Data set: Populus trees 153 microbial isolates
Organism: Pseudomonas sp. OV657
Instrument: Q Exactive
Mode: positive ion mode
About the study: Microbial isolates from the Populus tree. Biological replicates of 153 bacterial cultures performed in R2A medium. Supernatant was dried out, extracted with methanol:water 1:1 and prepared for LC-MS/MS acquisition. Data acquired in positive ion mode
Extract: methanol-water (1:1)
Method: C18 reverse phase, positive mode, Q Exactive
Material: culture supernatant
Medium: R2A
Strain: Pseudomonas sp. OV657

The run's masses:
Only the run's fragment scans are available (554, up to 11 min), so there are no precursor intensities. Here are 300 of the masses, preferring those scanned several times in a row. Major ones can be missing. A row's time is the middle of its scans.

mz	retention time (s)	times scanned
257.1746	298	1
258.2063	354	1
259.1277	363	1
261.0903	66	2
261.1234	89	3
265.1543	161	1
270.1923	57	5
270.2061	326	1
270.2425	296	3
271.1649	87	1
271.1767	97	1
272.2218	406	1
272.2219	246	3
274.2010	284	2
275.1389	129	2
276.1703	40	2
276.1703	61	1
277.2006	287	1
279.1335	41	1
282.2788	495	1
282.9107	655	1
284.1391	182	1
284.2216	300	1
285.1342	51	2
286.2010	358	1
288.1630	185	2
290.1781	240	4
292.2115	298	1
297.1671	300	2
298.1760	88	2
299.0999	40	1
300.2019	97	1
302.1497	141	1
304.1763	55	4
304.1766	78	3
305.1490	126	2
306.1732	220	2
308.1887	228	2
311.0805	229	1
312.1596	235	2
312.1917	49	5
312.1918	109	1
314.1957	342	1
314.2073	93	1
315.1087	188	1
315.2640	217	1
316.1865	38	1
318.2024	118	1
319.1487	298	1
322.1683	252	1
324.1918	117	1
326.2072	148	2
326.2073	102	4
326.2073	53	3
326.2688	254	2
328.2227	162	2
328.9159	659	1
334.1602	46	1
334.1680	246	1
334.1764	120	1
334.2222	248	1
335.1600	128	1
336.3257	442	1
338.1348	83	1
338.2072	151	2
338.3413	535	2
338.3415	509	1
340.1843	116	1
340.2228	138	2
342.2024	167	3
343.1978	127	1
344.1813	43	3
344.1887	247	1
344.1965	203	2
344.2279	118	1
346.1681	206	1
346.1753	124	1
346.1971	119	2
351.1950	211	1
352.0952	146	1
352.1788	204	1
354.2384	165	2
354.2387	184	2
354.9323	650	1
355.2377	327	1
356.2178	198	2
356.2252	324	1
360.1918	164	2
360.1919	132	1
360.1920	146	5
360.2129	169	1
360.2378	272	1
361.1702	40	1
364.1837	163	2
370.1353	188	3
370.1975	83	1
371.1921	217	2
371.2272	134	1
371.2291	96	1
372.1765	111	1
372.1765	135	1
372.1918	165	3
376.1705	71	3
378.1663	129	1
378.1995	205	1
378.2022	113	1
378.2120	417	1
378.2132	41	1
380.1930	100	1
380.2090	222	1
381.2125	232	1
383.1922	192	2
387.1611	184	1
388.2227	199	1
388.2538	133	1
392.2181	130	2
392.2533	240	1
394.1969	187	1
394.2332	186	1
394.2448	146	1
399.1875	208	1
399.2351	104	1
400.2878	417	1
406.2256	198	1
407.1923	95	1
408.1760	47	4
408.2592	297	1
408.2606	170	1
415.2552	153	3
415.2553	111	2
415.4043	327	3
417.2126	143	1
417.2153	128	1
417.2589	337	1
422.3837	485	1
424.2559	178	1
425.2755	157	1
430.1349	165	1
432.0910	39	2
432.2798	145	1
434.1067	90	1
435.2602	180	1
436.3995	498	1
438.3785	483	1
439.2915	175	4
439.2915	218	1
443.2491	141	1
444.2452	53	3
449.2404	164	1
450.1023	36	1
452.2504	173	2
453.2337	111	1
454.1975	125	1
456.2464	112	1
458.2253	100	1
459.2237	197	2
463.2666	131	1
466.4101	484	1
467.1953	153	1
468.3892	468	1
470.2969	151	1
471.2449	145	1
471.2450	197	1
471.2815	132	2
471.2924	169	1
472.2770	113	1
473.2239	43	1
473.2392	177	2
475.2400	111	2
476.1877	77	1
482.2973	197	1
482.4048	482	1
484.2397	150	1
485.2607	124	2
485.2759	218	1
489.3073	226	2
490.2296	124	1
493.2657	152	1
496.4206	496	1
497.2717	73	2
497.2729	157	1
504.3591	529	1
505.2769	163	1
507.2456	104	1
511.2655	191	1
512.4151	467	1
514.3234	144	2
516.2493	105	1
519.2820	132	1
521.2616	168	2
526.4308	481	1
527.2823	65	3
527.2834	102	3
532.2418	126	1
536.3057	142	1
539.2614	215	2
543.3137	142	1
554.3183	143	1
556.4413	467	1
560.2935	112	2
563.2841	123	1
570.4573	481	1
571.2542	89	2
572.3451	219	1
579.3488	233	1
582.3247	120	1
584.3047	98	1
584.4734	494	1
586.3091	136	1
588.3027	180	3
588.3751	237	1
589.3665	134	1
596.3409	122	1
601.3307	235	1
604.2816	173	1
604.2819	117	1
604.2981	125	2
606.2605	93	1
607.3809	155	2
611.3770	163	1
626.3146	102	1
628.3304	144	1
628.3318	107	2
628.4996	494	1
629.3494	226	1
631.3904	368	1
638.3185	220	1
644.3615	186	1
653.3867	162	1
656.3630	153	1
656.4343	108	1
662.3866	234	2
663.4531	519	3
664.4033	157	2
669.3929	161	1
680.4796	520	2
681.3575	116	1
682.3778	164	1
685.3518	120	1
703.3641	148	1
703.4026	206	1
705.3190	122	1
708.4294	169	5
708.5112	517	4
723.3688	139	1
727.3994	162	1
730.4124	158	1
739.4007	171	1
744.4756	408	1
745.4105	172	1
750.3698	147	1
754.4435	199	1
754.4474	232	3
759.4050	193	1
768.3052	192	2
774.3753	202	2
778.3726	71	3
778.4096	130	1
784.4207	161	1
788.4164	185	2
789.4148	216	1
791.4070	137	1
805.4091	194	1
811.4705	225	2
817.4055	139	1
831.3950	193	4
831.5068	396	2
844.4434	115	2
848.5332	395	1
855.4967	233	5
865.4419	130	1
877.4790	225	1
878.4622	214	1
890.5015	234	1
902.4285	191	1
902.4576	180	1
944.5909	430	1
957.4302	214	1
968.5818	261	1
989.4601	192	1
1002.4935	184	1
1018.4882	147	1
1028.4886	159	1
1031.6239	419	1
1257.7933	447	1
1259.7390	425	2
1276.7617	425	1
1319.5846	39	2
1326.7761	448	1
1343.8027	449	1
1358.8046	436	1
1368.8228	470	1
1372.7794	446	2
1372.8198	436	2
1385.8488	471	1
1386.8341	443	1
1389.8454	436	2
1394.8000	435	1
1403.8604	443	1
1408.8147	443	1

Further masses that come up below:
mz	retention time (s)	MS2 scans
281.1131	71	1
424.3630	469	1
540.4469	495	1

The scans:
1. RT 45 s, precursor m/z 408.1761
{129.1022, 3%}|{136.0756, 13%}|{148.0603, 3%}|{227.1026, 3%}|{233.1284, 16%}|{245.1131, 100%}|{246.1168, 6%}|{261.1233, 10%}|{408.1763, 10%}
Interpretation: Likely Tyr-Pro-Glu, NC(Cc1ccc(O)cc1)C(=O)N1CCCC1C(=O)NC(CCC(=O)O)C(=O)O or a close isomer (C19H25N3O7, [M+H]+). Estimated probability 0.76.
Peak assignments:
- 408.1763 C19H26N3O7+ (precursor)
- 261.1233 C14H17N2O3+
- 245.1131 C10H17N2O5+
- 233.1284 C13H17N2O2+
- 136.0756 C8H10NO+

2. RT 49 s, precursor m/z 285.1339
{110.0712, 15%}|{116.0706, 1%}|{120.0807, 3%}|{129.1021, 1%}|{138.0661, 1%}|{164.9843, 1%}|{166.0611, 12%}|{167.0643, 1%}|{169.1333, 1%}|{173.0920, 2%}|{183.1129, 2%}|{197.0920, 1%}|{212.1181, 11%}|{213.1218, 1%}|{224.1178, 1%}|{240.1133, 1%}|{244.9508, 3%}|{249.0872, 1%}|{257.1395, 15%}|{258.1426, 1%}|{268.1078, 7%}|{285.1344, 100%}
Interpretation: Tentatively CYCLO(-HIS-PHE), O=C1NC(Cc2cnc[nH]2)C(=O)NC1Cc1ccccc1 or a related isomer (C15H16N4O2, [M+H]+). Estimated probability 0.65. Class: Carboxylic acids and derivatives.
Peak assignments:
- 285.1344 C15H17N4O2+ (precursor)
- 268.1078 C15H14N3O2+ loss of NH3
- 257.1395 C14H17N4O+ loss of CO
- 240.1133 C14H14N3O+ loss of CH3NO
- 224.1178 C14H14N3+ loss of CH3NO2
- 212.1181 C13H14N3+ loss of C2H3NO2
- 166.0611 C7H8N3O2+
- 138.0661 C6H8N3O+
- 120.0807 C8H10N+
- 110.0712 C5H8N3+

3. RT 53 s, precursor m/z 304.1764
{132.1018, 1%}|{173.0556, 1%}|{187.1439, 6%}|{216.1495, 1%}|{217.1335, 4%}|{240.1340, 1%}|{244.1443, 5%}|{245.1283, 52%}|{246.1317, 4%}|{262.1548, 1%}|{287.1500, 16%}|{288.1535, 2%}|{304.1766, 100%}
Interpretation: Tentatively N=C(N)NCCCC1NC(=O)C(Cc2ccccc2)NC1=O or a related isomer (C15H21N5O2, [M+H]+). Estimated probability 0.65. Class: Carboxylic acids and derivatives.
Peak assignments:
- 304.1766 C15H22N5O2+ (precursor)
- 287.1500 C15H19N4O2+ loss of NH3
- 245.1283 C14H17N2O2+ loss of CH5N3
- 244.1443 C14H18N3O+ loss of CH4N2O
- 217.1335 C13H17N2O+ loss of C2H5N3O
- 187.1439 C9H19N2O2+

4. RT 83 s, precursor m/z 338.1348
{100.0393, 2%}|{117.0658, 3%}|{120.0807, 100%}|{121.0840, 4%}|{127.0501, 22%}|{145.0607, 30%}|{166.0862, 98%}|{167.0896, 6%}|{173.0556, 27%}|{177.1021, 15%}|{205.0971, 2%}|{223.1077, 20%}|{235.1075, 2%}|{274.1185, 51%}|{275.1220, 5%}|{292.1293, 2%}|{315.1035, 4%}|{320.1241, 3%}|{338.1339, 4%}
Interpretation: Tentatively Asp-Gly-Phe, NC(CC(=O)O)C(=O)NCC(=O)NC(Cc1ccccc1)C(=O)O or a related isomer (C15H19N3O6, [M+H]+). Estimated probability 0.64.
Peak assignments:
- 338.1339 C15H20N3O6+ (precursor)
- 274.1185 C14H16N3O3+ loss of CH2O2 + H2O
- 223.1077 C11H15N2O3+
- 177.1021 C10H13N2O+
- 173.0556 C6H9N2O4+
- 166.0862 C9H12NO2+
- 145.0607 C5H9N2O3+
- 127.0501 C5H7N2O2+
- 120.0807 C8H10N+

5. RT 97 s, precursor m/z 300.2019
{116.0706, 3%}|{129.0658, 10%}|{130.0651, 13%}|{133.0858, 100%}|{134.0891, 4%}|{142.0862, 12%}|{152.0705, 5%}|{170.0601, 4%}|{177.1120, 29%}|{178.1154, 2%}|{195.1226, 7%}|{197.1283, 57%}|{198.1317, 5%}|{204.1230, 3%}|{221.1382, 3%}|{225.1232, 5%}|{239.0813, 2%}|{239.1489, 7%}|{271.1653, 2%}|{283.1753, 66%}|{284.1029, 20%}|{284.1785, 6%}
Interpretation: Likely Hexaethylene glycol, OCCOCCOCCOCCOCCOCCO or a close isomer (C12H26O7, [M+NH4]+). Estimated probability 0.71.
Peak assignments:
- 283.1753 C12H27O7+ loss of NH3
- 239.1489 C10H23O6+ loss of C2H7NO
- 195.1226 C8H19O5+
- 152.0705 C8H10NO2+
- 133.0858 C6H13O3+
Structure candidates for C12H26O7 [M+NH4]+, most likely first:
- Hexaethylene glycol, OCCOCCOCCOCCOCCOCCO 0.47
- not listed 0.53

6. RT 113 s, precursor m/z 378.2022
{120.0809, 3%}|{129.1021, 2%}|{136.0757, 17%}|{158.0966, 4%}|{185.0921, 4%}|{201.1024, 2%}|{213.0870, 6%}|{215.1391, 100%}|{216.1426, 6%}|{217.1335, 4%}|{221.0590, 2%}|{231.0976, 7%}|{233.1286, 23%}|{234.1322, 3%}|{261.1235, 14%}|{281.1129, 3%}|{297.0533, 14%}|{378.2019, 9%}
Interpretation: Likely Tyr-Pro-Val, CC(C)C(NC(=O)C1CCCN1C(=O)C(N)Cc1ccc(O)cc1)C(=O)O or a close isomer (C19H27N3O5, [M+H]+). Estimated probability 0.72.
Peak assignments:
- 378.2019 C19H28N3O5+ (precursor)
- 261.1235 C14H17N2O3+
- 233.1286 C13H17N2O2+
- 231.0976 C9H15N2O5+
- 215.1391 C10H19N2O3+
- 213.0870 C9H13N2O4+
- 185.0921 C8H13N2O3+
- 158.0966 C11H12N+
- 136.0757 C8H10NO+

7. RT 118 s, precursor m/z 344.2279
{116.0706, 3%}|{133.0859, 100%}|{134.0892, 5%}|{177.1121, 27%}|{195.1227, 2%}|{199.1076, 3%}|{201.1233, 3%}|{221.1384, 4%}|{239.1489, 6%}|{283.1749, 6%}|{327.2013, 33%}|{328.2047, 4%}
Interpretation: [M+NH4]+ of C14H30O8, probably heptaethylene glycol, OCCOCCOCCOCCOCCOCCOCCO. Estimated probability 0.80.
Peak assignments:
- 327.2013 C14H31O8+ loss of NH3
- 283.1749 C12H27O7+ (piece *OCCOCCOCCOCCOCCOCCO)
- 239.1489 C10H23O6+ (piece *OCCOCCOCCOCCOCCO)
- 177.1121 C8H17O4+ (piece *CCOCCOCCOCCO)
- 133.0859 C6H13O3+ (piece *CCOCCOCCO)
Structure candidates for C14H30O8 [M+NH4]+, most likely first:
- heptaethylene glycol, OCCOCCOCCOCCOCCOCCOCCO 0.80
- not listed 0.20

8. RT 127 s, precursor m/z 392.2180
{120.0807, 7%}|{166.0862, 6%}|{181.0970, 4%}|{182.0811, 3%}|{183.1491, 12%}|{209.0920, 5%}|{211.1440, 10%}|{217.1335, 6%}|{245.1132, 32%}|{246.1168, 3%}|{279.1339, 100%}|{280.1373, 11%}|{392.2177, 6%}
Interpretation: Tentatively Ile-Pro-Tyr, CCC(C)C(N)C(=O)N1CCCC1C(=O)NC(Cc1ccc(O)cc1)C(=O)O or a related isomer (C20H29N3O5, [M+H]+). Estimated probability 0.52. Class: Carboxylic acids and derivatives.
Peak assignments:
- 392.2177 C20H30N3O5+ (precursor)
- 279.1339 C14H19N2O4+
- 245.1132 C10H17N2O5+
- 217.1335 C13H17N2O+
- 211.1440 C11H19N2O2+
- 209.0920 C10H13N2O3+
- 183.1491 C10H19N2O+
- 166.0862 C9H12NO2+
- 120.0807 C8H10N+
Structure candidates for C20H29N3O5 [M+H]+, most likely first:
- Ile-Pro-Tyr, CCC(C)C(N)C(=O)N1CCCC1C(=O)NC(Cc1ccc(O)cc1)C(=O)O 0.16
- Leu-Pro-Tyr, CC(C)CC(N)C(=O)N1CCCC1C(=O)NC(Cc1ccc(O)cc1)C(=O)O 0.11
- not listed 0.73

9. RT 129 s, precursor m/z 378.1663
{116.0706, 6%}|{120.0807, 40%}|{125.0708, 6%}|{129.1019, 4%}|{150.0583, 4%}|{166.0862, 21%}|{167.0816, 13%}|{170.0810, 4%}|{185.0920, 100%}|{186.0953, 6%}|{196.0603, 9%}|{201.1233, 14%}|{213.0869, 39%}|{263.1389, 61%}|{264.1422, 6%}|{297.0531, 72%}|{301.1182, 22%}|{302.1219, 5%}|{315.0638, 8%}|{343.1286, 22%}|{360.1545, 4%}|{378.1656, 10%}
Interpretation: Tentatively Asp-Pro-Phe, NC(CC(=O)O)C(=O)N1CCCC1C(=O)NC(Cc1ccccc1)C(=O)O or a related isomer (C18H23N3O6, [M+H]+). Estimated probability 0.51.
Peak assignments:
- 378.1656 C18H24N3O6+ (precursor)
- 360.1545 C18H22N3O5+ loss of H2O
- 343.1286 C18H19N2O5+ loss of H2O + NH3
- 301.1182 C16H17N2O4+ loss of C2H7NO2
- 263.1389 C14H19N2O3+
- 213.0869 C9H13N2O4+
- 201.1233 C9H17N2O3+
- 196.0603 C9H10NO4+
- 185.0920 C8H13N2O3+
- 170.0810 C8H12NO3+
- 167.0816 C8H11N2O2+
- 166.0862 C9H12NO2+
- 125.0708 C6H9N2O+
- 120.0807 C8H10N+
- 116.0706 C5H10NO2+

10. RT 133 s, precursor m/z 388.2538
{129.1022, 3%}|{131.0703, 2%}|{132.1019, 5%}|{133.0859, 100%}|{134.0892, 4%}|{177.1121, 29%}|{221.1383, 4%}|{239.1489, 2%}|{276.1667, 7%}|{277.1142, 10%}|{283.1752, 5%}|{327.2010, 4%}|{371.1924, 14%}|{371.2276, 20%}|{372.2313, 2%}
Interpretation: [M+NH4]+ of C16H34O9, probably Octaethylene glycol, OCCOCCOCCOCCOCCOCCOCCOCCO. Estimated probability 0.90.
Peak assignments:
- 371.2276 C16H35O9+ loss of NH3
- 327.2010 C14H31O8+ (piece *OCCOCCOCCOCCOCCOCCOCCO)
- 283.1752 C12H27O7+ (piece *OCCOCCOCCOCCOCCOCCO)
- 177.1121 C8H17O4+ (piece *CCOCCOCCOCCO)
- 133.0859 C6H13O3+ (piece *CCOCCOCCO)
Structure candidates for C16H34O9 [M+NH4]+, most likely first:
- Octaethylene glycol, OCCOCCOCCOCCOCCOCCOCCOCCO 0.90
- not listed 0.10

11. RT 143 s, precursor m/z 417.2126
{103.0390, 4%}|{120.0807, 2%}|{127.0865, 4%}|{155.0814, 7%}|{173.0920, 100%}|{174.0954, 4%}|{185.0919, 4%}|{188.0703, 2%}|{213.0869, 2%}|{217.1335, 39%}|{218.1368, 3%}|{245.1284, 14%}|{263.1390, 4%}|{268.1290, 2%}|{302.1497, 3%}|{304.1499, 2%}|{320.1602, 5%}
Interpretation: Tentatively O=C(O)CNC(=O)C1CCCN1C(=O)C(Cc1ccccc1)NC(=O)C1CCCN1 or a related isomer (C21H28N4O5, [M+H]+). Estimated probability 0.53.
Peak assignments:
- 320.1602 C16H22N3O4+ loss of C5H7NO
- 245.1284 C14H17N2O2+
- 217.1335 C13H17N2O+
- 185.0919 C8H13N2O3+
- 173.0920 C7H13N2O3+
- 155.0814 C7H11N2O2+
- 127.0865 C6H11N2O+

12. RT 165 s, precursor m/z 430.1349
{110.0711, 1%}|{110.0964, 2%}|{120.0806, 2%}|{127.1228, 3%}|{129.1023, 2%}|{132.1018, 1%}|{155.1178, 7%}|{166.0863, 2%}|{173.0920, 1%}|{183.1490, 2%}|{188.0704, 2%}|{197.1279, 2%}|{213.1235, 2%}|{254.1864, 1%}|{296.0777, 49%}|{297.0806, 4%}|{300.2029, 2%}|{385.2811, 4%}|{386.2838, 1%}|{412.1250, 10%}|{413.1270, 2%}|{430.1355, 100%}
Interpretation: Tentatively O=c1[nH]c(=O)c2nc(-c3c[nH]c4ccccc34)c(=O)n(CC(O)C(O)C(O)CO)c2[nH]1 (C19H19N5O7, [M+H]+). Estimated probability 0.58. Class: Pteridines and derivatives.
Peak assignments:
- 430.1355 C19H20N5O7+ (precursor)
- 412.1250 C19H18N5O6+ loss of H2O
- 188.0704 C11H10NO2+
- 129.1023 C6H13N2O+
- 110.0964 C7H12N+
Structure candidates for C19H19N5O7 [M+H]+, most likely first:
- O=c1[nH]c(=O)c2nc(-c3c[nH]c4ccccc34)c(=O)n(CC(O)C(O)C(O)CO)c2[nH]1 0.58
- not listed 0.42

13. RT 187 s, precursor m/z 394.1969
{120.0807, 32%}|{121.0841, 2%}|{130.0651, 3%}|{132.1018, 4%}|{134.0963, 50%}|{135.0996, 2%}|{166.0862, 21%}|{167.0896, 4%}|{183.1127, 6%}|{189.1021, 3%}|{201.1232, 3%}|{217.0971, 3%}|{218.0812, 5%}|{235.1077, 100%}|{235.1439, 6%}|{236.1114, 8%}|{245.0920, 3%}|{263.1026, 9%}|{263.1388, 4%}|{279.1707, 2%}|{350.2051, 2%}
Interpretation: Tentatively Leu-Asp-Phe, CC(C)CC(N)C(=O)NC(CC(=O)O)C(=O)NC(Cc1ccccc1)C(=O)O or a related isomer (C19H27N3O6, [M+H]+). Estimated probability 0.51.
Peak assignments:
- 263.1026 C13H15N2O4+
- 235.1439 C13H19N2O2+
- 235.1077 C12H15N2O3+
- 218.0812 C12H12NO3+
- 183.1127 C9H15N2O2+
- 166.0862 C9H12NO2+
- 134.0963 C9H12N+
- 120.0807 C8H10N+

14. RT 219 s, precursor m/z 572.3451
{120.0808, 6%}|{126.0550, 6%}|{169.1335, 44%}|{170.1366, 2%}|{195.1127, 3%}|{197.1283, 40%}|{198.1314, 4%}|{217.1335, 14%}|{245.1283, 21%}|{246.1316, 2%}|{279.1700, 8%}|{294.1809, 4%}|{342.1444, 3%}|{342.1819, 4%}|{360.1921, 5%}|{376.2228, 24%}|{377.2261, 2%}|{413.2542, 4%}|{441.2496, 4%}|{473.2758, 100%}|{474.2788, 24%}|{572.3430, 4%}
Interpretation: Tentatively CC(C)CC(NC(=O)C(Cc1ccccc1)NC(=O)C1CCCN1C(=O)C1CCCN1C(=O)C(N)C(C)C)C(=O)O or a related isomer (C30H45N5O6, [M+H]+). Estimated probability 0.57.
Peak assignments:
- 572.3430 C30H46N5O6+ (precursor)
- 473.2758 C25H37N4O5+ loss of C5H9NO
- 441.2496 C24H33N4O4+
- 376.2228 C20H30N3O4+
- 360.1921 C19H26N3O4+
- 294.1809 C15H24N3O3+
- 279.1700 C15H23N2O3+
- 245.1283 C14H17N2O2+
- 217.1335 C13H17N2O+
- 197.1283 C10H17N2O2+
- 169.1335 C9H17N2O+
- 126.0550 C6H8NO2+
- 120.0808 C8H10N+

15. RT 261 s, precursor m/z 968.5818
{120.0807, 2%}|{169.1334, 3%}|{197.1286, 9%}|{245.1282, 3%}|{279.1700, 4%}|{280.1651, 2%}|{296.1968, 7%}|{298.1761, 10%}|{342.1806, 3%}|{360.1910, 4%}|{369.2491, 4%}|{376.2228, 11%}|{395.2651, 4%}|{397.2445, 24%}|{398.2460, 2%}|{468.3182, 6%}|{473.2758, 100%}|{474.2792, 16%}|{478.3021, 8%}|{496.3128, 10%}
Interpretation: Tentatively CC(C)CC(NC(=O)C(Cc1ccccc1)NC(=O)C1CCCN1C(=O)C1CCCN1C(=O)C(NC(=O)C(NC(=O)C(NC(=O)C1CCCN1C(=O)C(N)C(C)O)C(C)C)C(C)C)C(C)C)C(=O)O or a related isomer (C49H77N9O11, [M+H]+). Estimated probability 0.50.
Peak assignments:
- 376.2228 C20H30N3O4+
- 298.1761 C14H24N3O4+
- 296.1968 C15H26N3O3+
- 279.1700 C15H23N2O3+
- 197.1286 C10H17N2O2+
Structure candidates for C49H77N9O11 [M+H]+, most likely first:
- CC(C)CC(NC(=O)C(Cc1ccccc1)NC(=O)C1CCCN1C(=O)C1CCCN1C(=O)C(NC(=O)C(NC(=O)C(NC(=O)C1CCCN1C(=O)C(N)C(C)O)C(C)C)C(C)C)C(C)C)C(=O)O 0.38
- not listed 0.62

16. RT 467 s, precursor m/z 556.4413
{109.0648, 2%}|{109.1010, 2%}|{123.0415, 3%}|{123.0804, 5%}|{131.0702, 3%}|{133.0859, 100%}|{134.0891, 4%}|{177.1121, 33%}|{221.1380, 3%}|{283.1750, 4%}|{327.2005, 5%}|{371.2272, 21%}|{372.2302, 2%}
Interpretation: Tentatively Octaethylene glycol monododecyl ether, CCCCCCCCCCCCOCCOCCOCCOCCOCCOCCOCCOCCO or a related isomer (C28H58O9, [M+NH4]+). Estimated probability 0.67.
Peak assignments:
- 371.2272 C16H35O9+
- 327.2005 C14H31O8+
- 177.1121 C8H17O4+
- 133.0859 C6H13O3+
- 123.0804 C8H11O+

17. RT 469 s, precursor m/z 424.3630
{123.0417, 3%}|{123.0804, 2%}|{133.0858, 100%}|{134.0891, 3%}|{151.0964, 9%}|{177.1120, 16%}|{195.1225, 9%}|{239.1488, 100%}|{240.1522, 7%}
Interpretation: Likely Laureth-5, CCCCCCCCCCCCOCCOCCOCCOCCOCCO or a close isomer (C22H46O6, [M+NH4]+). Estimated probability 0.79.
Peak assignments:
- 239.1488 C10H23O6+
- 195.1225 C8H19O5+
- 151.0964 C6H15O4+
Structure candidates for C22H46O6 [M+NH4]+, most likely first:
- Laureth-5, CCCCCCCCCCCCOCCOCCOCCOCCOCCO 0.44
- CCCCCCCCCCC(C)OCCOCCOCCOCCOCCO 0.17
- CCCCCCCCCC(CC)OCCOCCOCCOCCOCCO 0.04
- CCCCCCCC(CCCC)OCCOCCOCCOCCOCCO 0.03
- not listed 0.32

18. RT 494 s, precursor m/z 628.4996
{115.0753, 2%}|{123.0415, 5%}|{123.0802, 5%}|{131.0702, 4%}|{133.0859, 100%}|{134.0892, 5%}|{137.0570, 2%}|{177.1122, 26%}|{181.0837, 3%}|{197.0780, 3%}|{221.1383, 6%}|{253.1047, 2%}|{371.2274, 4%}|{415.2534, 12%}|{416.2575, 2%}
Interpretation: Tentatively CCCCCCCCCCCCCCOCCOCCOCCOCCOCCOCCOCCOCCOCCO or a related isomer (C32H66O10, [M+NH4]+). Estimated probability 0.50.
Peak assignments:
- 415.2534 C18H39O10+
- 221.1383 C10H21O5+
- 177.1122 C8H17O4+
- 133.0859 C6H13O3+
- 131.0702 C6H11O3+
- 123.0802 C8H11O+

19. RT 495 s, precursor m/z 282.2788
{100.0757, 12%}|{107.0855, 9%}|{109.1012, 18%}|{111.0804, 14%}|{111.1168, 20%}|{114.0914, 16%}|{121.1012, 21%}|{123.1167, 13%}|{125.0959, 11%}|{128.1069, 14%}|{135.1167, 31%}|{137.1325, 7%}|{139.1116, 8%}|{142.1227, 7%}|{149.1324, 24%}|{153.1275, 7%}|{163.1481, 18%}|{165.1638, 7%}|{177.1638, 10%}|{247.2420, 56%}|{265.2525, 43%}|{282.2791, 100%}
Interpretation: Tentatively the lipid FA 18:1 amide (C18H35NO, [M+H]+). Estimated probability 0.52.
Peak assignments:
- 282.2791 C18H36NO+ (precursor)
- 265.2525 C18H33O+ loss of NH3
- 247.2420 C18H31+ loss of H2O + NH3
- 165.1638 C12H21+
- 153.1275 C10H17O+
- 149.1324 C11H17+
- 142.1227 C8H16NO+
- 139.1116 C9H15O+
- 137.1325 C10H17+
- 135.1167 C10H15+
- 128.1069 C7H14NO+
- 125.0959 C8H13O+
- 123.1167 C9H15+
- 121.1012 C9H13+
- 114.0914 C6H12NO+
- 111.1168 C8H15+
- 111.0804 C7H11O+
- 109.1012 C8H13+
- 107.0855 C8H11+
- 100.0757 C5H10NO+

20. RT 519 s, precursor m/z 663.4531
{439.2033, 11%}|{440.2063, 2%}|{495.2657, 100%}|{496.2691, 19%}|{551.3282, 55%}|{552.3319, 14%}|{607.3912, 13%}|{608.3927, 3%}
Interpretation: [M+H]+ of C42H63O4P, probably Tris(2,4-di-tert-butylphenyl)phosphate, CC(C)(C)c1ccc(OP(=O)(Oc2ccc(C(C)(C)C)cc2C(C)(C)C)Oc2ccc(C(C)(C)C)cc2C(C)(C)C)c(C(C)(C)C)c1. Estimated probability 0.84.
Peak assignments:
- 607.3912 C38H56O4P+ loss of C4H8
- 551.3282 C34H48O4P+
- 495.2657 C30H40O4P+
- 439.2033 C26H32O4P+
Structure candidates for C42H63O4P [M+H]+, most likely first:
- Tris(2,4-di-tert-butylphenyl)phosphate, CC(C)(C)c1ccc(OP(=O)(Oc2ccc(C(C)(C)C)cc2C(C)(C)C)Oc2ccc(C(C)(C)C)cc2C(C)(C)C)c(C(C)(C)C)c1 0.84
- not listed 0.16

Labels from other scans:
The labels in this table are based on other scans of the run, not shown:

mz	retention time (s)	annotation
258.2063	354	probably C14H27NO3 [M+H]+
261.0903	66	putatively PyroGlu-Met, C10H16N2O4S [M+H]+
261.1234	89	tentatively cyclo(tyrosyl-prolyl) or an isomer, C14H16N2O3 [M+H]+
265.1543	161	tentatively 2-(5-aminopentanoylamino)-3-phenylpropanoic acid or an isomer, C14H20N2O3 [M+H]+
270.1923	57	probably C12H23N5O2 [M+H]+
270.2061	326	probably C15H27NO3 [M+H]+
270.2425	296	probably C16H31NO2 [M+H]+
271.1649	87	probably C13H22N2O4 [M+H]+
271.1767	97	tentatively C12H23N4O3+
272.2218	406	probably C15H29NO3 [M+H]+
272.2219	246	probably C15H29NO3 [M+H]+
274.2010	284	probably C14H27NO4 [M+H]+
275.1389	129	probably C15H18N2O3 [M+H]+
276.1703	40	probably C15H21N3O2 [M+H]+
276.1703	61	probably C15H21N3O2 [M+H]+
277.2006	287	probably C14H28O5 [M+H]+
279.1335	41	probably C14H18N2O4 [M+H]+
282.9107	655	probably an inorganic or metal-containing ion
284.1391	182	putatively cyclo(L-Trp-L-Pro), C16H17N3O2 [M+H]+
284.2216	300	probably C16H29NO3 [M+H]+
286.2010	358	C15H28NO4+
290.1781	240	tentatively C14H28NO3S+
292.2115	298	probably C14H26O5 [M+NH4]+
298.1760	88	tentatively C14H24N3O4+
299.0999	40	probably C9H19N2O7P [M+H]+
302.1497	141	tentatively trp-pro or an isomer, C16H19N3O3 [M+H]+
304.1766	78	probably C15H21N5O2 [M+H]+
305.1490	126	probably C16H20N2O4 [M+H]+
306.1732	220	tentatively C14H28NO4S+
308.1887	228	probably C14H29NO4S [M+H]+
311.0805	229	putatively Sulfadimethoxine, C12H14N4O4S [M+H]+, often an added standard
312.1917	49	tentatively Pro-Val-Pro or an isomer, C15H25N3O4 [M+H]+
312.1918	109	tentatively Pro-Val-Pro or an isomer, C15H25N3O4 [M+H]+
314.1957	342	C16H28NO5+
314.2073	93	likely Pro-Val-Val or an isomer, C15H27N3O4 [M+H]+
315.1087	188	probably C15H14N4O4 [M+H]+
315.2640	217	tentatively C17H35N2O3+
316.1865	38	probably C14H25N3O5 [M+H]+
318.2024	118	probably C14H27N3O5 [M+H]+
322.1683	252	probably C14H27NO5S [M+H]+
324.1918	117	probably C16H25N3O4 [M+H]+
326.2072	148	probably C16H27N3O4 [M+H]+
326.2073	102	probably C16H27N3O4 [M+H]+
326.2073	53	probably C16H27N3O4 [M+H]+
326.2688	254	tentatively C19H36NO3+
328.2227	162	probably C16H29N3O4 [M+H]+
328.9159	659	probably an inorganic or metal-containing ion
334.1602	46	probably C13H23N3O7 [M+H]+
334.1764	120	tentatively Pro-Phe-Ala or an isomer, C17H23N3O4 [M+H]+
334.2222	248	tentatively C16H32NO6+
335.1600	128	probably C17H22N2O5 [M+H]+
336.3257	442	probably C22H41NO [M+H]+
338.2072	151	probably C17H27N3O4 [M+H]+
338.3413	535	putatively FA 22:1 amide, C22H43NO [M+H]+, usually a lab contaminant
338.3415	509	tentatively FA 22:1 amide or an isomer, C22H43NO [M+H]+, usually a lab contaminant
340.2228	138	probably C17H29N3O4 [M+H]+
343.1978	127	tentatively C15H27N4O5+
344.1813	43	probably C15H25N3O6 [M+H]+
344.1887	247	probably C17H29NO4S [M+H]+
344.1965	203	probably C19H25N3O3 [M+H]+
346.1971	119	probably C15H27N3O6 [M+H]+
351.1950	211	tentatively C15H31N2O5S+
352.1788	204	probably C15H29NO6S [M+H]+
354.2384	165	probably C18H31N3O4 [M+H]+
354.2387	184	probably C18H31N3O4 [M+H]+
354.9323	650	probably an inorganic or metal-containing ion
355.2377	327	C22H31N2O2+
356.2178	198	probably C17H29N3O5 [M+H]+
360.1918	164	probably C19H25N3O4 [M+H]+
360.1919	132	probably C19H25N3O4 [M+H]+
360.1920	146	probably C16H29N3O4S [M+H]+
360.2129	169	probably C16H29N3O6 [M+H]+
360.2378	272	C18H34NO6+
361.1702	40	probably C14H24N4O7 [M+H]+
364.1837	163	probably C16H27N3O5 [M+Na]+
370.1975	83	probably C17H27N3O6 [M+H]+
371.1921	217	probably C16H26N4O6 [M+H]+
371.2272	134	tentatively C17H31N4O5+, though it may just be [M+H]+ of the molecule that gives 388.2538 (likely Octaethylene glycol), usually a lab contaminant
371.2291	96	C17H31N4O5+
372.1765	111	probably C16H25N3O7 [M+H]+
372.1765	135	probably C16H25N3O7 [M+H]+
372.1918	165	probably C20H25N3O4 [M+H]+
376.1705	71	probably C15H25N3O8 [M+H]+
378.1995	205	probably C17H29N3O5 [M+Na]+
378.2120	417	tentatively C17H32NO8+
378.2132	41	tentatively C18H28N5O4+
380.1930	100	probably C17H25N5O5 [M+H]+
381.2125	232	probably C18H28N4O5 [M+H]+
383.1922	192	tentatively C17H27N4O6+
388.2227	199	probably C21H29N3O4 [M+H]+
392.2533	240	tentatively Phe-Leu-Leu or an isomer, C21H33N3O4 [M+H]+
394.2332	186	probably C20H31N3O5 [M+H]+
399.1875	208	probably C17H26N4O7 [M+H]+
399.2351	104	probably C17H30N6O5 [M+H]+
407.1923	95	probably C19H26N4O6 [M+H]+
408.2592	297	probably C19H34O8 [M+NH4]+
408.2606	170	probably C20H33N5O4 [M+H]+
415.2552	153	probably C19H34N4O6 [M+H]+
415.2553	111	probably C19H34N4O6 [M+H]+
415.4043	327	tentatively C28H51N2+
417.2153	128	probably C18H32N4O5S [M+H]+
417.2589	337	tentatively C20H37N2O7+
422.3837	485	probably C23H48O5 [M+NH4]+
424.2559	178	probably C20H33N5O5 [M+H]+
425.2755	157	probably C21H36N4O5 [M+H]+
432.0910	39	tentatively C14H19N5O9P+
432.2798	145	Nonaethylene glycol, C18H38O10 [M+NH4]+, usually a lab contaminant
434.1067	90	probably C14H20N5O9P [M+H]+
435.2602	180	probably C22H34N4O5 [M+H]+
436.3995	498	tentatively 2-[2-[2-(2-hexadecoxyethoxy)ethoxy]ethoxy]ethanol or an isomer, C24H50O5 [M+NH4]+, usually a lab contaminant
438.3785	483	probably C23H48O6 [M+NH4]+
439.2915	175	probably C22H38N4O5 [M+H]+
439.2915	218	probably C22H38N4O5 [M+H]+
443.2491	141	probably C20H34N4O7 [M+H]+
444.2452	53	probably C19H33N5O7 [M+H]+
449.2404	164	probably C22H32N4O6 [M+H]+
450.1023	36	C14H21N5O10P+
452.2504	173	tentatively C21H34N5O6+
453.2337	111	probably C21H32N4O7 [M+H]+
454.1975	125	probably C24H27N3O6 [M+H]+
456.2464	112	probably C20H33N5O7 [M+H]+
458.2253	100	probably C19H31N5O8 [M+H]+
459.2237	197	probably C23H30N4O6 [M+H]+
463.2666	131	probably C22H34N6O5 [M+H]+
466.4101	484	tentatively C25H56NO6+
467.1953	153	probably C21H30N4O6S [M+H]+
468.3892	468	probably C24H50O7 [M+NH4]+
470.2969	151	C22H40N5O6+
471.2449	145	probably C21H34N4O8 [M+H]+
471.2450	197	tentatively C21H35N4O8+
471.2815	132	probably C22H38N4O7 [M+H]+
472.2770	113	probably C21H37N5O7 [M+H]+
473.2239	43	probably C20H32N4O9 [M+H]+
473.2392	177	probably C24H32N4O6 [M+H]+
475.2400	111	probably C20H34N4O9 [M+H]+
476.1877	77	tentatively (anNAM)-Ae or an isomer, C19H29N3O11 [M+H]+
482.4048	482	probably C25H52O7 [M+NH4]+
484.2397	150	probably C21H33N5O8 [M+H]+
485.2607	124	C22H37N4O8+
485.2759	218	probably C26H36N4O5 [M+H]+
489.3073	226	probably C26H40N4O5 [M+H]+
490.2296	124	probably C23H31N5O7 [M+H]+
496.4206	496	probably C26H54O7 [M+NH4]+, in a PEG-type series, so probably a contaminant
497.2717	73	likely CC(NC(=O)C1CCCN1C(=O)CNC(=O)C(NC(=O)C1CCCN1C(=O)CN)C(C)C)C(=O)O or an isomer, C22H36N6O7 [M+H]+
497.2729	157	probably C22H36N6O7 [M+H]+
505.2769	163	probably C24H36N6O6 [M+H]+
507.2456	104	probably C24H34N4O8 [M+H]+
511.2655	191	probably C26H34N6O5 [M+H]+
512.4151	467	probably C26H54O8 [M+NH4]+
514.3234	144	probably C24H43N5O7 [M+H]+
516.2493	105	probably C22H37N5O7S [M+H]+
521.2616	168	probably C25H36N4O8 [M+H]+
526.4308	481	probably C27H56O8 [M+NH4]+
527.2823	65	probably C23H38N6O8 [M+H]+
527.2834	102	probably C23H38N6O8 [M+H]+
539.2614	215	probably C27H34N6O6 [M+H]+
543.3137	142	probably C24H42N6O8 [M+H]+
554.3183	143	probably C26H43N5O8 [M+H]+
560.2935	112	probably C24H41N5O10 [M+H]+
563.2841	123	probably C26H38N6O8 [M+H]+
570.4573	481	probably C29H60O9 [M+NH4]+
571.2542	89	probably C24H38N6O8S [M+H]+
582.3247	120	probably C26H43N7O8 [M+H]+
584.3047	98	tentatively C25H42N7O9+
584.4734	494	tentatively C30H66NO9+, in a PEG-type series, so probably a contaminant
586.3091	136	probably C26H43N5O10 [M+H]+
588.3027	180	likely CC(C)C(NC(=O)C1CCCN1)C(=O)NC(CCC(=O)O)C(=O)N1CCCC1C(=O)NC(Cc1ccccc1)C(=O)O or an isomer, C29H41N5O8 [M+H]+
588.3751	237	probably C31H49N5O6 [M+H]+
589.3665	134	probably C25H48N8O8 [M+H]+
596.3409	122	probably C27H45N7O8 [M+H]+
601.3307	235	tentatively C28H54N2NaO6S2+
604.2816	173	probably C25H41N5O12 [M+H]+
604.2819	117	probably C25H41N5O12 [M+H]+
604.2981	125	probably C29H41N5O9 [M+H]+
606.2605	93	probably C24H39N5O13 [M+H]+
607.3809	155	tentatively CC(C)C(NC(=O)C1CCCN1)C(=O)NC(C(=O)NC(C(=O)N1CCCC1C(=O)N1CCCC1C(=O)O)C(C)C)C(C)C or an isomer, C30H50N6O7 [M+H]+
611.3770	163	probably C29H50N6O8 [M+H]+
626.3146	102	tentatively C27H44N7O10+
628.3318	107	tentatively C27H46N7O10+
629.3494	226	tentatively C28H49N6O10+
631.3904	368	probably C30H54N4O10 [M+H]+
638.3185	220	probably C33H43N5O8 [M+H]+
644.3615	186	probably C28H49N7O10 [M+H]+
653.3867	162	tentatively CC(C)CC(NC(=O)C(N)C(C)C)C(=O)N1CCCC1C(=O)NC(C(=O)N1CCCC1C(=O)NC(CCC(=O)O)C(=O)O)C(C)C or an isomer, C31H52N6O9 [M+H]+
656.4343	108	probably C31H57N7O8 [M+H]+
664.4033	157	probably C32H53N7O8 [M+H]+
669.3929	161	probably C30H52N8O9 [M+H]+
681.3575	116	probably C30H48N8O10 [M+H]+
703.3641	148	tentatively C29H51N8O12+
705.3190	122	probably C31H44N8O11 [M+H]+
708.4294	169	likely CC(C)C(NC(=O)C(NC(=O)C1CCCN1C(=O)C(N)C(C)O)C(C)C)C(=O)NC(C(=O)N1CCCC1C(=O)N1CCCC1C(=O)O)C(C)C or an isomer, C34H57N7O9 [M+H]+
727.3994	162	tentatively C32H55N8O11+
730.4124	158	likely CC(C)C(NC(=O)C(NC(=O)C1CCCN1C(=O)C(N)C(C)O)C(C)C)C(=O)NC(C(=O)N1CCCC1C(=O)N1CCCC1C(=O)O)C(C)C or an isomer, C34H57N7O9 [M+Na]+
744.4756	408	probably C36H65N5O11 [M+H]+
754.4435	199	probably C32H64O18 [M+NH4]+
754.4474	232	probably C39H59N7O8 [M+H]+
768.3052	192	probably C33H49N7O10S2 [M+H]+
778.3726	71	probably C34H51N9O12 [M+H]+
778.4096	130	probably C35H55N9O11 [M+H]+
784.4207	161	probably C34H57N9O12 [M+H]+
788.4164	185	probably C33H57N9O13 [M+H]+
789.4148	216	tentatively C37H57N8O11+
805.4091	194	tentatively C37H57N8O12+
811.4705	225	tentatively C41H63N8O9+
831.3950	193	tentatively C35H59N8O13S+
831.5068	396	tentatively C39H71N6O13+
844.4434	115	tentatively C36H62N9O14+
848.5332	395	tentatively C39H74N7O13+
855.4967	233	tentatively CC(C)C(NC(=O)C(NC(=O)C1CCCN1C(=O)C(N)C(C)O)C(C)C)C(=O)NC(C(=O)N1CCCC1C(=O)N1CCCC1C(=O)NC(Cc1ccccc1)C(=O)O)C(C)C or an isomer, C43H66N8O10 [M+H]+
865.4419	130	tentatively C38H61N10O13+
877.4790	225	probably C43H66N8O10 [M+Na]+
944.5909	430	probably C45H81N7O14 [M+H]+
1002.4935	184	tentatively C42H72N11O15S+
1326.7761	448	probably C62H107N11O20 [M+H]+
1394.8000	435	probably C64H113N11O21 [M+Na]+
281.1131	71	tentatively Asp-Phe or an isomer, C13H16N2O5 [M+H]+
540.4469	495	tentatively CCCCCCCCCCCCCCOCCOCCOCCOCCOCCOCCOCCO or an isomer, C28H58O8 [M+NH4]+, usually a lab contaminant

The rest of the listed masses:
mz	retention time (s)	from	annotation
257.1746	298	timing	probably [M+H-H2O]+ of the molecule that gives 292.2115 (C14H26O5)
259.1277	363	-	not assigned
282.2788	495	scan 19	tentatively FA 18:1 amide, C18H35NO [M+H]+, usually a lab contaminant
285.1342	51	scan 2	tentatively CYCLO(-HIS-PHE) or an isomer, C15H16N4O2 [M+H]+
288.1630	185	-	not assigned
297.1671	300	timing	probably [M+Na]+ of the molecule that gives 292.2115 (C14H26O5)
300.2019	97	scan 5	likely Hexaethylene glycol or an isomer, C12H26O7 [M+NH4]+, usually a lab contaminant
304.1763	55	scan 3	tentatively N=C(N)NCCCC1NC(=O)C(Cc2ccccc2)NC1=O or an isomer, C15H21N5O2 [M+H]+
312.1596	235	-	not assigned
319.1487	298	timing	probably [M+2Na-H]+ of the molecule that gives 292.2115 (C14H26O5)
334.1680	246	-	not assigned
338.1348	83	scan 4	tentatively Asp-Gly-Phe or an isomer, C15H19N3O6 [M+H]+
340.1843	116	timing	probably [M+Na]+ of the molecule that gives 318.2024 (C14H27N3O5)
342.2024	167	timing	probably [M+H]+ of the molecule that gives 364.1837 (C16H27N3O5)
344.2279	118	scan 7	likely heptaethylene glycol, C14H30O8 [M+NH4]+, usually a lab contaminant
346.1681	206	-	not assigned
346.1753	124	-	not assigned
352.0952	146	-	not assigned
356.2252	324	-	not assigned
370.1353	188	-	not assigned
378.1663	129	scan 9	tentatively Asp-Pro-Phe or an isomer, C18H23N3O6 [M+H]+
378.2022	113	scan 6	likely Tyr-Pro-Val or an isomer, C19H27N3O5 [M+H]+
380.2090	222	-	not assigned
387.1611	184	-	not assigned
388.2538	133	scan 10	likely Octaethylene glycol, C16H34O9 [M+NH4]+, usually a lab contaminant
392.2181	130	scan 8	tentatively Ile-Pro-Tyr or an isomer, C20H29N3O5 [M+H]+
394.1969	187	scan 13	tentatively Leu-Asp-Phe or an isomer, C19H27N3O6 [M+H]+
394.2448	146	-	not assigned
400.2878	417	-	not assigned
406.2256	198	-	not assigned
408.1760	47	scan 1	likely Tyr-Pro-Glu or an isomer, C19H25N3O7 [M+H]+
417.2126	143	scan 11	tentatively O=C(O)CNC(=O)C1CCCN1C(=O)C(Cc1ccccc1)NC(=O)C1CCCN1 or an isomer, C21H28N4O5 [M+H]+
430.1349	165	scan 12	tentatively O=c1[nH]c(=O)c2nc(-c3c[nH]c4ccccc34)c(=O)n(CC(O)C(O)C(O)CO)c2[nH]1, C19H19N5O7 [M+H]+
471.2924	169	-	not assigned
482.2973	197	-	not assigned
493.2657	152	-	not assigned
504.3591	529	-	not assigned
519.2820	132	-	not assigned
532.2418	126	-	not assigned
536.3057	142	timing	probably [M+Na]+ of the molecule that gives 514.3234 (C24H43N5O7)
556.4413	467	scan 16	tentatively Octaethylene glycol monododecyl ether or an isomer, C28H58O9 [M+NH4]+, usually a lab contaminant
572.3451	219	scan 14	tentatively CC(C)CC(NC(=O)C(Cc1ccccc1)NC(=O)C1CCCN1C(=O)C1CCCN1C(=O)C(N)C(C)C)C(=O)O or an isomer, C30H45N5O6 [M+H]+
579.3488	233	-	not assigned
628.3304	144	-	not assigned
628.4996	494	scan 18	tentatively CCCCCCCCCCCCCCOCCOCCOCCOCCOCCOCCOCCOCCOCCO or an isomer, C32H66O10 [M+NH4]+, usually a lab contaminant
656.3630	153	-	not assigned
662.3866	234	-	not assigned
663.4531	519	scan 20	likely Tris(2,4-di-tert-butylphenyl)phosphate, C42H63O4P [M+H]+, usually a lab contaminant
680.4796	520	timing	probably [M+NH4]+ of the molecule that gives 663.4531 (likely Tris(2,4-di-tert-butylphenyl)phosphate), usually a lab contaminant
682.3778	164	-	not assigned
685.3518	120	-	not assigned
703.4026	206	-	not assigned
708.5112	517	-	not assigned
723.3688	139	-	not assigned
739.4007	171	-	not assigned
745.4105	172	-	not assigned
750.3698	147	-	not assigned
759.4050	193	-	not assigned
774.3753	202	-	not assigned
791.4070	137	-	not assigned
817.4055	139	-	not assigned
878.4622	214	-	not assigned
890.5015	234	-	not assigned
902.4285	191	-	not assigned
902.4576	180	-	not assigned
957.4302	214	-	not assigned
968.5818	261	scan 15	tentatively CC(C)CC(NC(=O)C(Cc1ccccc1)NC(=O)C1CCCN1C(=O)C1CCCN1C(=O)C(NC(=O)C(NC(=O)C(NC(=O)C1CCCN1C(=O)C(N)C(C)O)C(C)C)C(C)C)C(C)C)C(=O)O or an isomer, C49H77N9O11 [M+H]+
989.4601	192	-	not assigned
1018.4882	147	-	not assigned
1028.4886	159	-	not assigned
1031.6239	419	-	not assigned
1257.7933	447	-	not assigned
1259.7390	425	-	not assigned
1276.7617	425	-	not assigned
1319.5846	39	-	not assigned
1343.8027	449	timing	probably [M+NH4]+ of the molecule that gives 1326.7761 (C62H107N11O20)
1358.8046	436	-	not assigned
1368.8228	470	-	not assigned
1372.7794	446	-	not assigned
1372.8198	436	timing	probably [M+H]+ of the molecule that gives 1394.8000 (C64H113N11O21)
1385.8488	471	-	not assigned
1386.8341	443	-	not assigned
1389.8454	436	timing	probably [M+NH4]+ of the molecule that gives 1394.8000 (C64H113N11O21)
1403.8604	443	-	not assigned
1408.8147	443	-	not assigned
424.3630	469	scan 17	likely Laureth-5 or an isomer, C22H46O6 [M+NH4]+, usually a lab contaminant

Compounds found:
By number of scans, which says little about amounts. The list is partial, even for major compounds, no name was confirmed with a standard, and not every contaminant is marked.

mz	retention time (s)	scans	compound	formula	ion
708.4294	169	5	likely CC(C)C(NC(=O)C(NC(=O)C1CCCN1C(=O)C(N)C(C)O)C(C)C)C(=O)NC(C(=O)N1CCCC1C(=O)N1CCCC1C(=O)O)C(C)C or an isomer	C34H57N7O9	[M+H]+
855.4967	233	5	tentatively CC(C)C(NC(=O)C(NC(=O)C1CCCN1C(=O)C(N)C(C)O)C(C)C)C(=O)NC(C(=O)N1CCCC1C(=O)N1CCCC1C(=O)NC(Cc1ccccc1)C(=O)O)C(C)C or an isomer	C43H66N8O10	[M+H]+
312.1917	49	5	tentatively Pro-Val-Pro or an isomer	C15H25N3O4	[M+H]+
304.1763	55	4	tentatively N=C(N)NCCCC1NC(=O)C(Cc2ccccc2)NC1=O or an isomer	C15H21N5O2	[M+H]+
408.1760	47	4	likely Tyr-Pro-Glu or an isomer	C19H25N3O7	[M+H]+
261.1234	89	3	tentatively cyclo(tyrosyl-prolyl) or an isomer	C14H16N2O3	[M+H]+
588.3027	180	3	likely CC(C)C(NC(=O)C1CCCN1)C(=O)NC(CCC(=O)O)C(=O)N1CCCC1C(=O)NC(Cc1ccccc1)C(=O)O or an isomer	C29H41N5O8	[M+H]+
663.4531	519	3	likely Tris(2,4-di-tert-butylphenyl)phosphate, usually a lab contaminant	C42H63O4P	[M+H]+
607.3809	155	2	tentatively CC(C)C(NC(=O)C1CCCN1)C(=O)NC(C(=O)NC(C(=O)N1CCCC1C(=O)N1CCCC1C(=O)O)C(C)C)C(C)C or an isomer	C30H50N6O7	[M+H]+
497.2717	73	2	likely CC(NC(=O)C1CCCN1C(=O)CNC(=O)C(NC(=O)C1CCCN1C(=O)CN)C(C)C)C(=O)O or an isomer	C22H36N6O7	[M+H]+
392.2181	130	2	tentatively Ile-Pro-Tyr or an isomer	C20H29N3O5	[M+H]+
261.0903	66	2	putatively PyroGlu-Met	C10H16N2O4S	[M+H]+
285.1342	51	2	tentatively CYCLO(-HIS-PHE) or an isomer	C15H16N4O2	[M+H]+
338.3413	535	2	putatively FA 22:1 amide, usually a lab contaminant	C22H43NO	[M+H]+
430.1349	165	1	tentatively O=c1[nH]c(=O)c2nc(-c3c[nH]c4ccccc34)c(=O)n(CC(O)C(O)C(O)CO)c2[nH]1	C19H19N5O7	[M+H]+
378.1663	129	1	tentatively Asp-Pro-Phe or an isomer	C18H23N3O6	[M+H]+
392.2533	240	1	tentatively Phe-Leu-Leu or an isomer	C21H33N3O4	[M+H]+
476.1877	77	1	tentatively (anNAM)-Ae or an isomer	C19H29N3O11	[M+H]+
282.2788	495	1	tentatively FA 18:1 amide, usually a lab contaminant	C18H35NO	[M+H]+
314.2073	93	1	likely Pro-Val-Val or an isomer	C15H27N3O4	[M+H]+
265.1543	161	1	tentatively 2-(5-aminopentanoylamino)-3-phenylpropanoic acid or an isomer	C14H20N2O3	[M+H]+
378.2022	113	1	likely Tyr-Pro-Val or an isomer	C19H27N3O5	[M+H]+
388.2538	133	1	likely Octaethylene glycol, usually a lab contaminant	C16H34O9	[M+NH4]+
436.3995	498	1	tentatively 2-[2-[2-(2-hexadecoxyethoxy)ethoxy]ethoxy]ethanol or an isomer, usually a lab contaminant	C24H50O5	[M+NH4]+
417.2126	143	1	tentatively O=C(O)CNC(=O)C1CCCN1C(=O)C(Cc1ccccc1)NC(=O)C1CCCN1 or an isomer	C21H28N4O5	[M+H]+
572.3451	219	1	tentatively CC(C)CC(NC(=O)C(Cc1ccccc1)NC(=O)C1CCCN1C(=O)C1CCCN1C(=O)C(N)C(C)C)C(=O)O or an isomer	C30H45N5O6	[M+H]+
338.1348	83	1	tentatively Asp-Gly-Phe or an isomer	C15H19N3O6	[M+H]+
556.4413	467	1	tentatively Octaethylene glycol monododecyl ether or an isomer, usually a lab contaminant	C28H58O9	[M+NH4]+
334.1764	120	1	tentatively Pro-Phe-Ala or an isomer	C17H23N3O4	[M+H]+
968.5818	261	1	tentatively CC(C)CC(NC(=O)C(Cc1ccccc1)NC(=O)C1CCCN1C(=O)C1CCCN1C(=O)C(NC(=O)C(NC(=O)C(NC(=O)C1CCCN1C(=O)C(N)C(C)O)C(C)C)C(C)C)C(C)C)C(=O)O or an isomer	C49H77N9O11	[M+H]+
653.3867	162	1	tentatively CC(C)CC(NC(=O)C(N)C(C)C)C(=O)N1CCCC1C(=O)NC(C(=O)N1CCCC1C(=O)NC(CCC(=O)O)C(=O)O)C(C)C or an isomer	C31H52N6O9	[M+H]+
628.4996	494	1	tentatively CCCCCCCCCCCCCCOCCOCCOCCOCCOCCOCCOCCOCCOCCO or an isomer, usually a lab contaminant	C32H66O10	[M+NH4]+
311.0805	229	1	putatively Sulfadimethoxine, often an added standard	C12H14N4O4S	[M+H]+
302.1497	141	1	tentatively trp-pro or an isomer	C16H19N3O3	[M+H]+
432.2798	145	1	Nonaethylene glycol, usually a lab contaminant	C18H38O10	[M+NH4]+
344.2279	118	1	likely heptaethylene glycol, usually a lab contaminant	C14H30O8	[M+NH4]+
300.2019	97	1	likely Hexaethylene glycol or an isomer, usually a lab contaminant	C12H26O7	[M+NH4]+
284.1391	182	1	putatively cyclo(L-Trp-L-Pro)	C16H17N3O2	[M+H]+
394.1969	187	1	tentatively Leu-Asp-Phe or an isomer	C19H27N3O6	[M+H]+
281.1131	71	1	tentatively Asp-Phe or an isomer	C13H16N2O5	[M+H]+
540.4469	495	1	tentatively CCCCCCCCCCCCCCOCCOCCOCCOCCOCCOCCOCCO or an isomer, usually a lab contaminant	C28H58O8	[M+NH4]+
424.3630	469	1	likely Laureth-5 or an isomer, usually a lab contaminant	C22H46O6	[M+NH4]+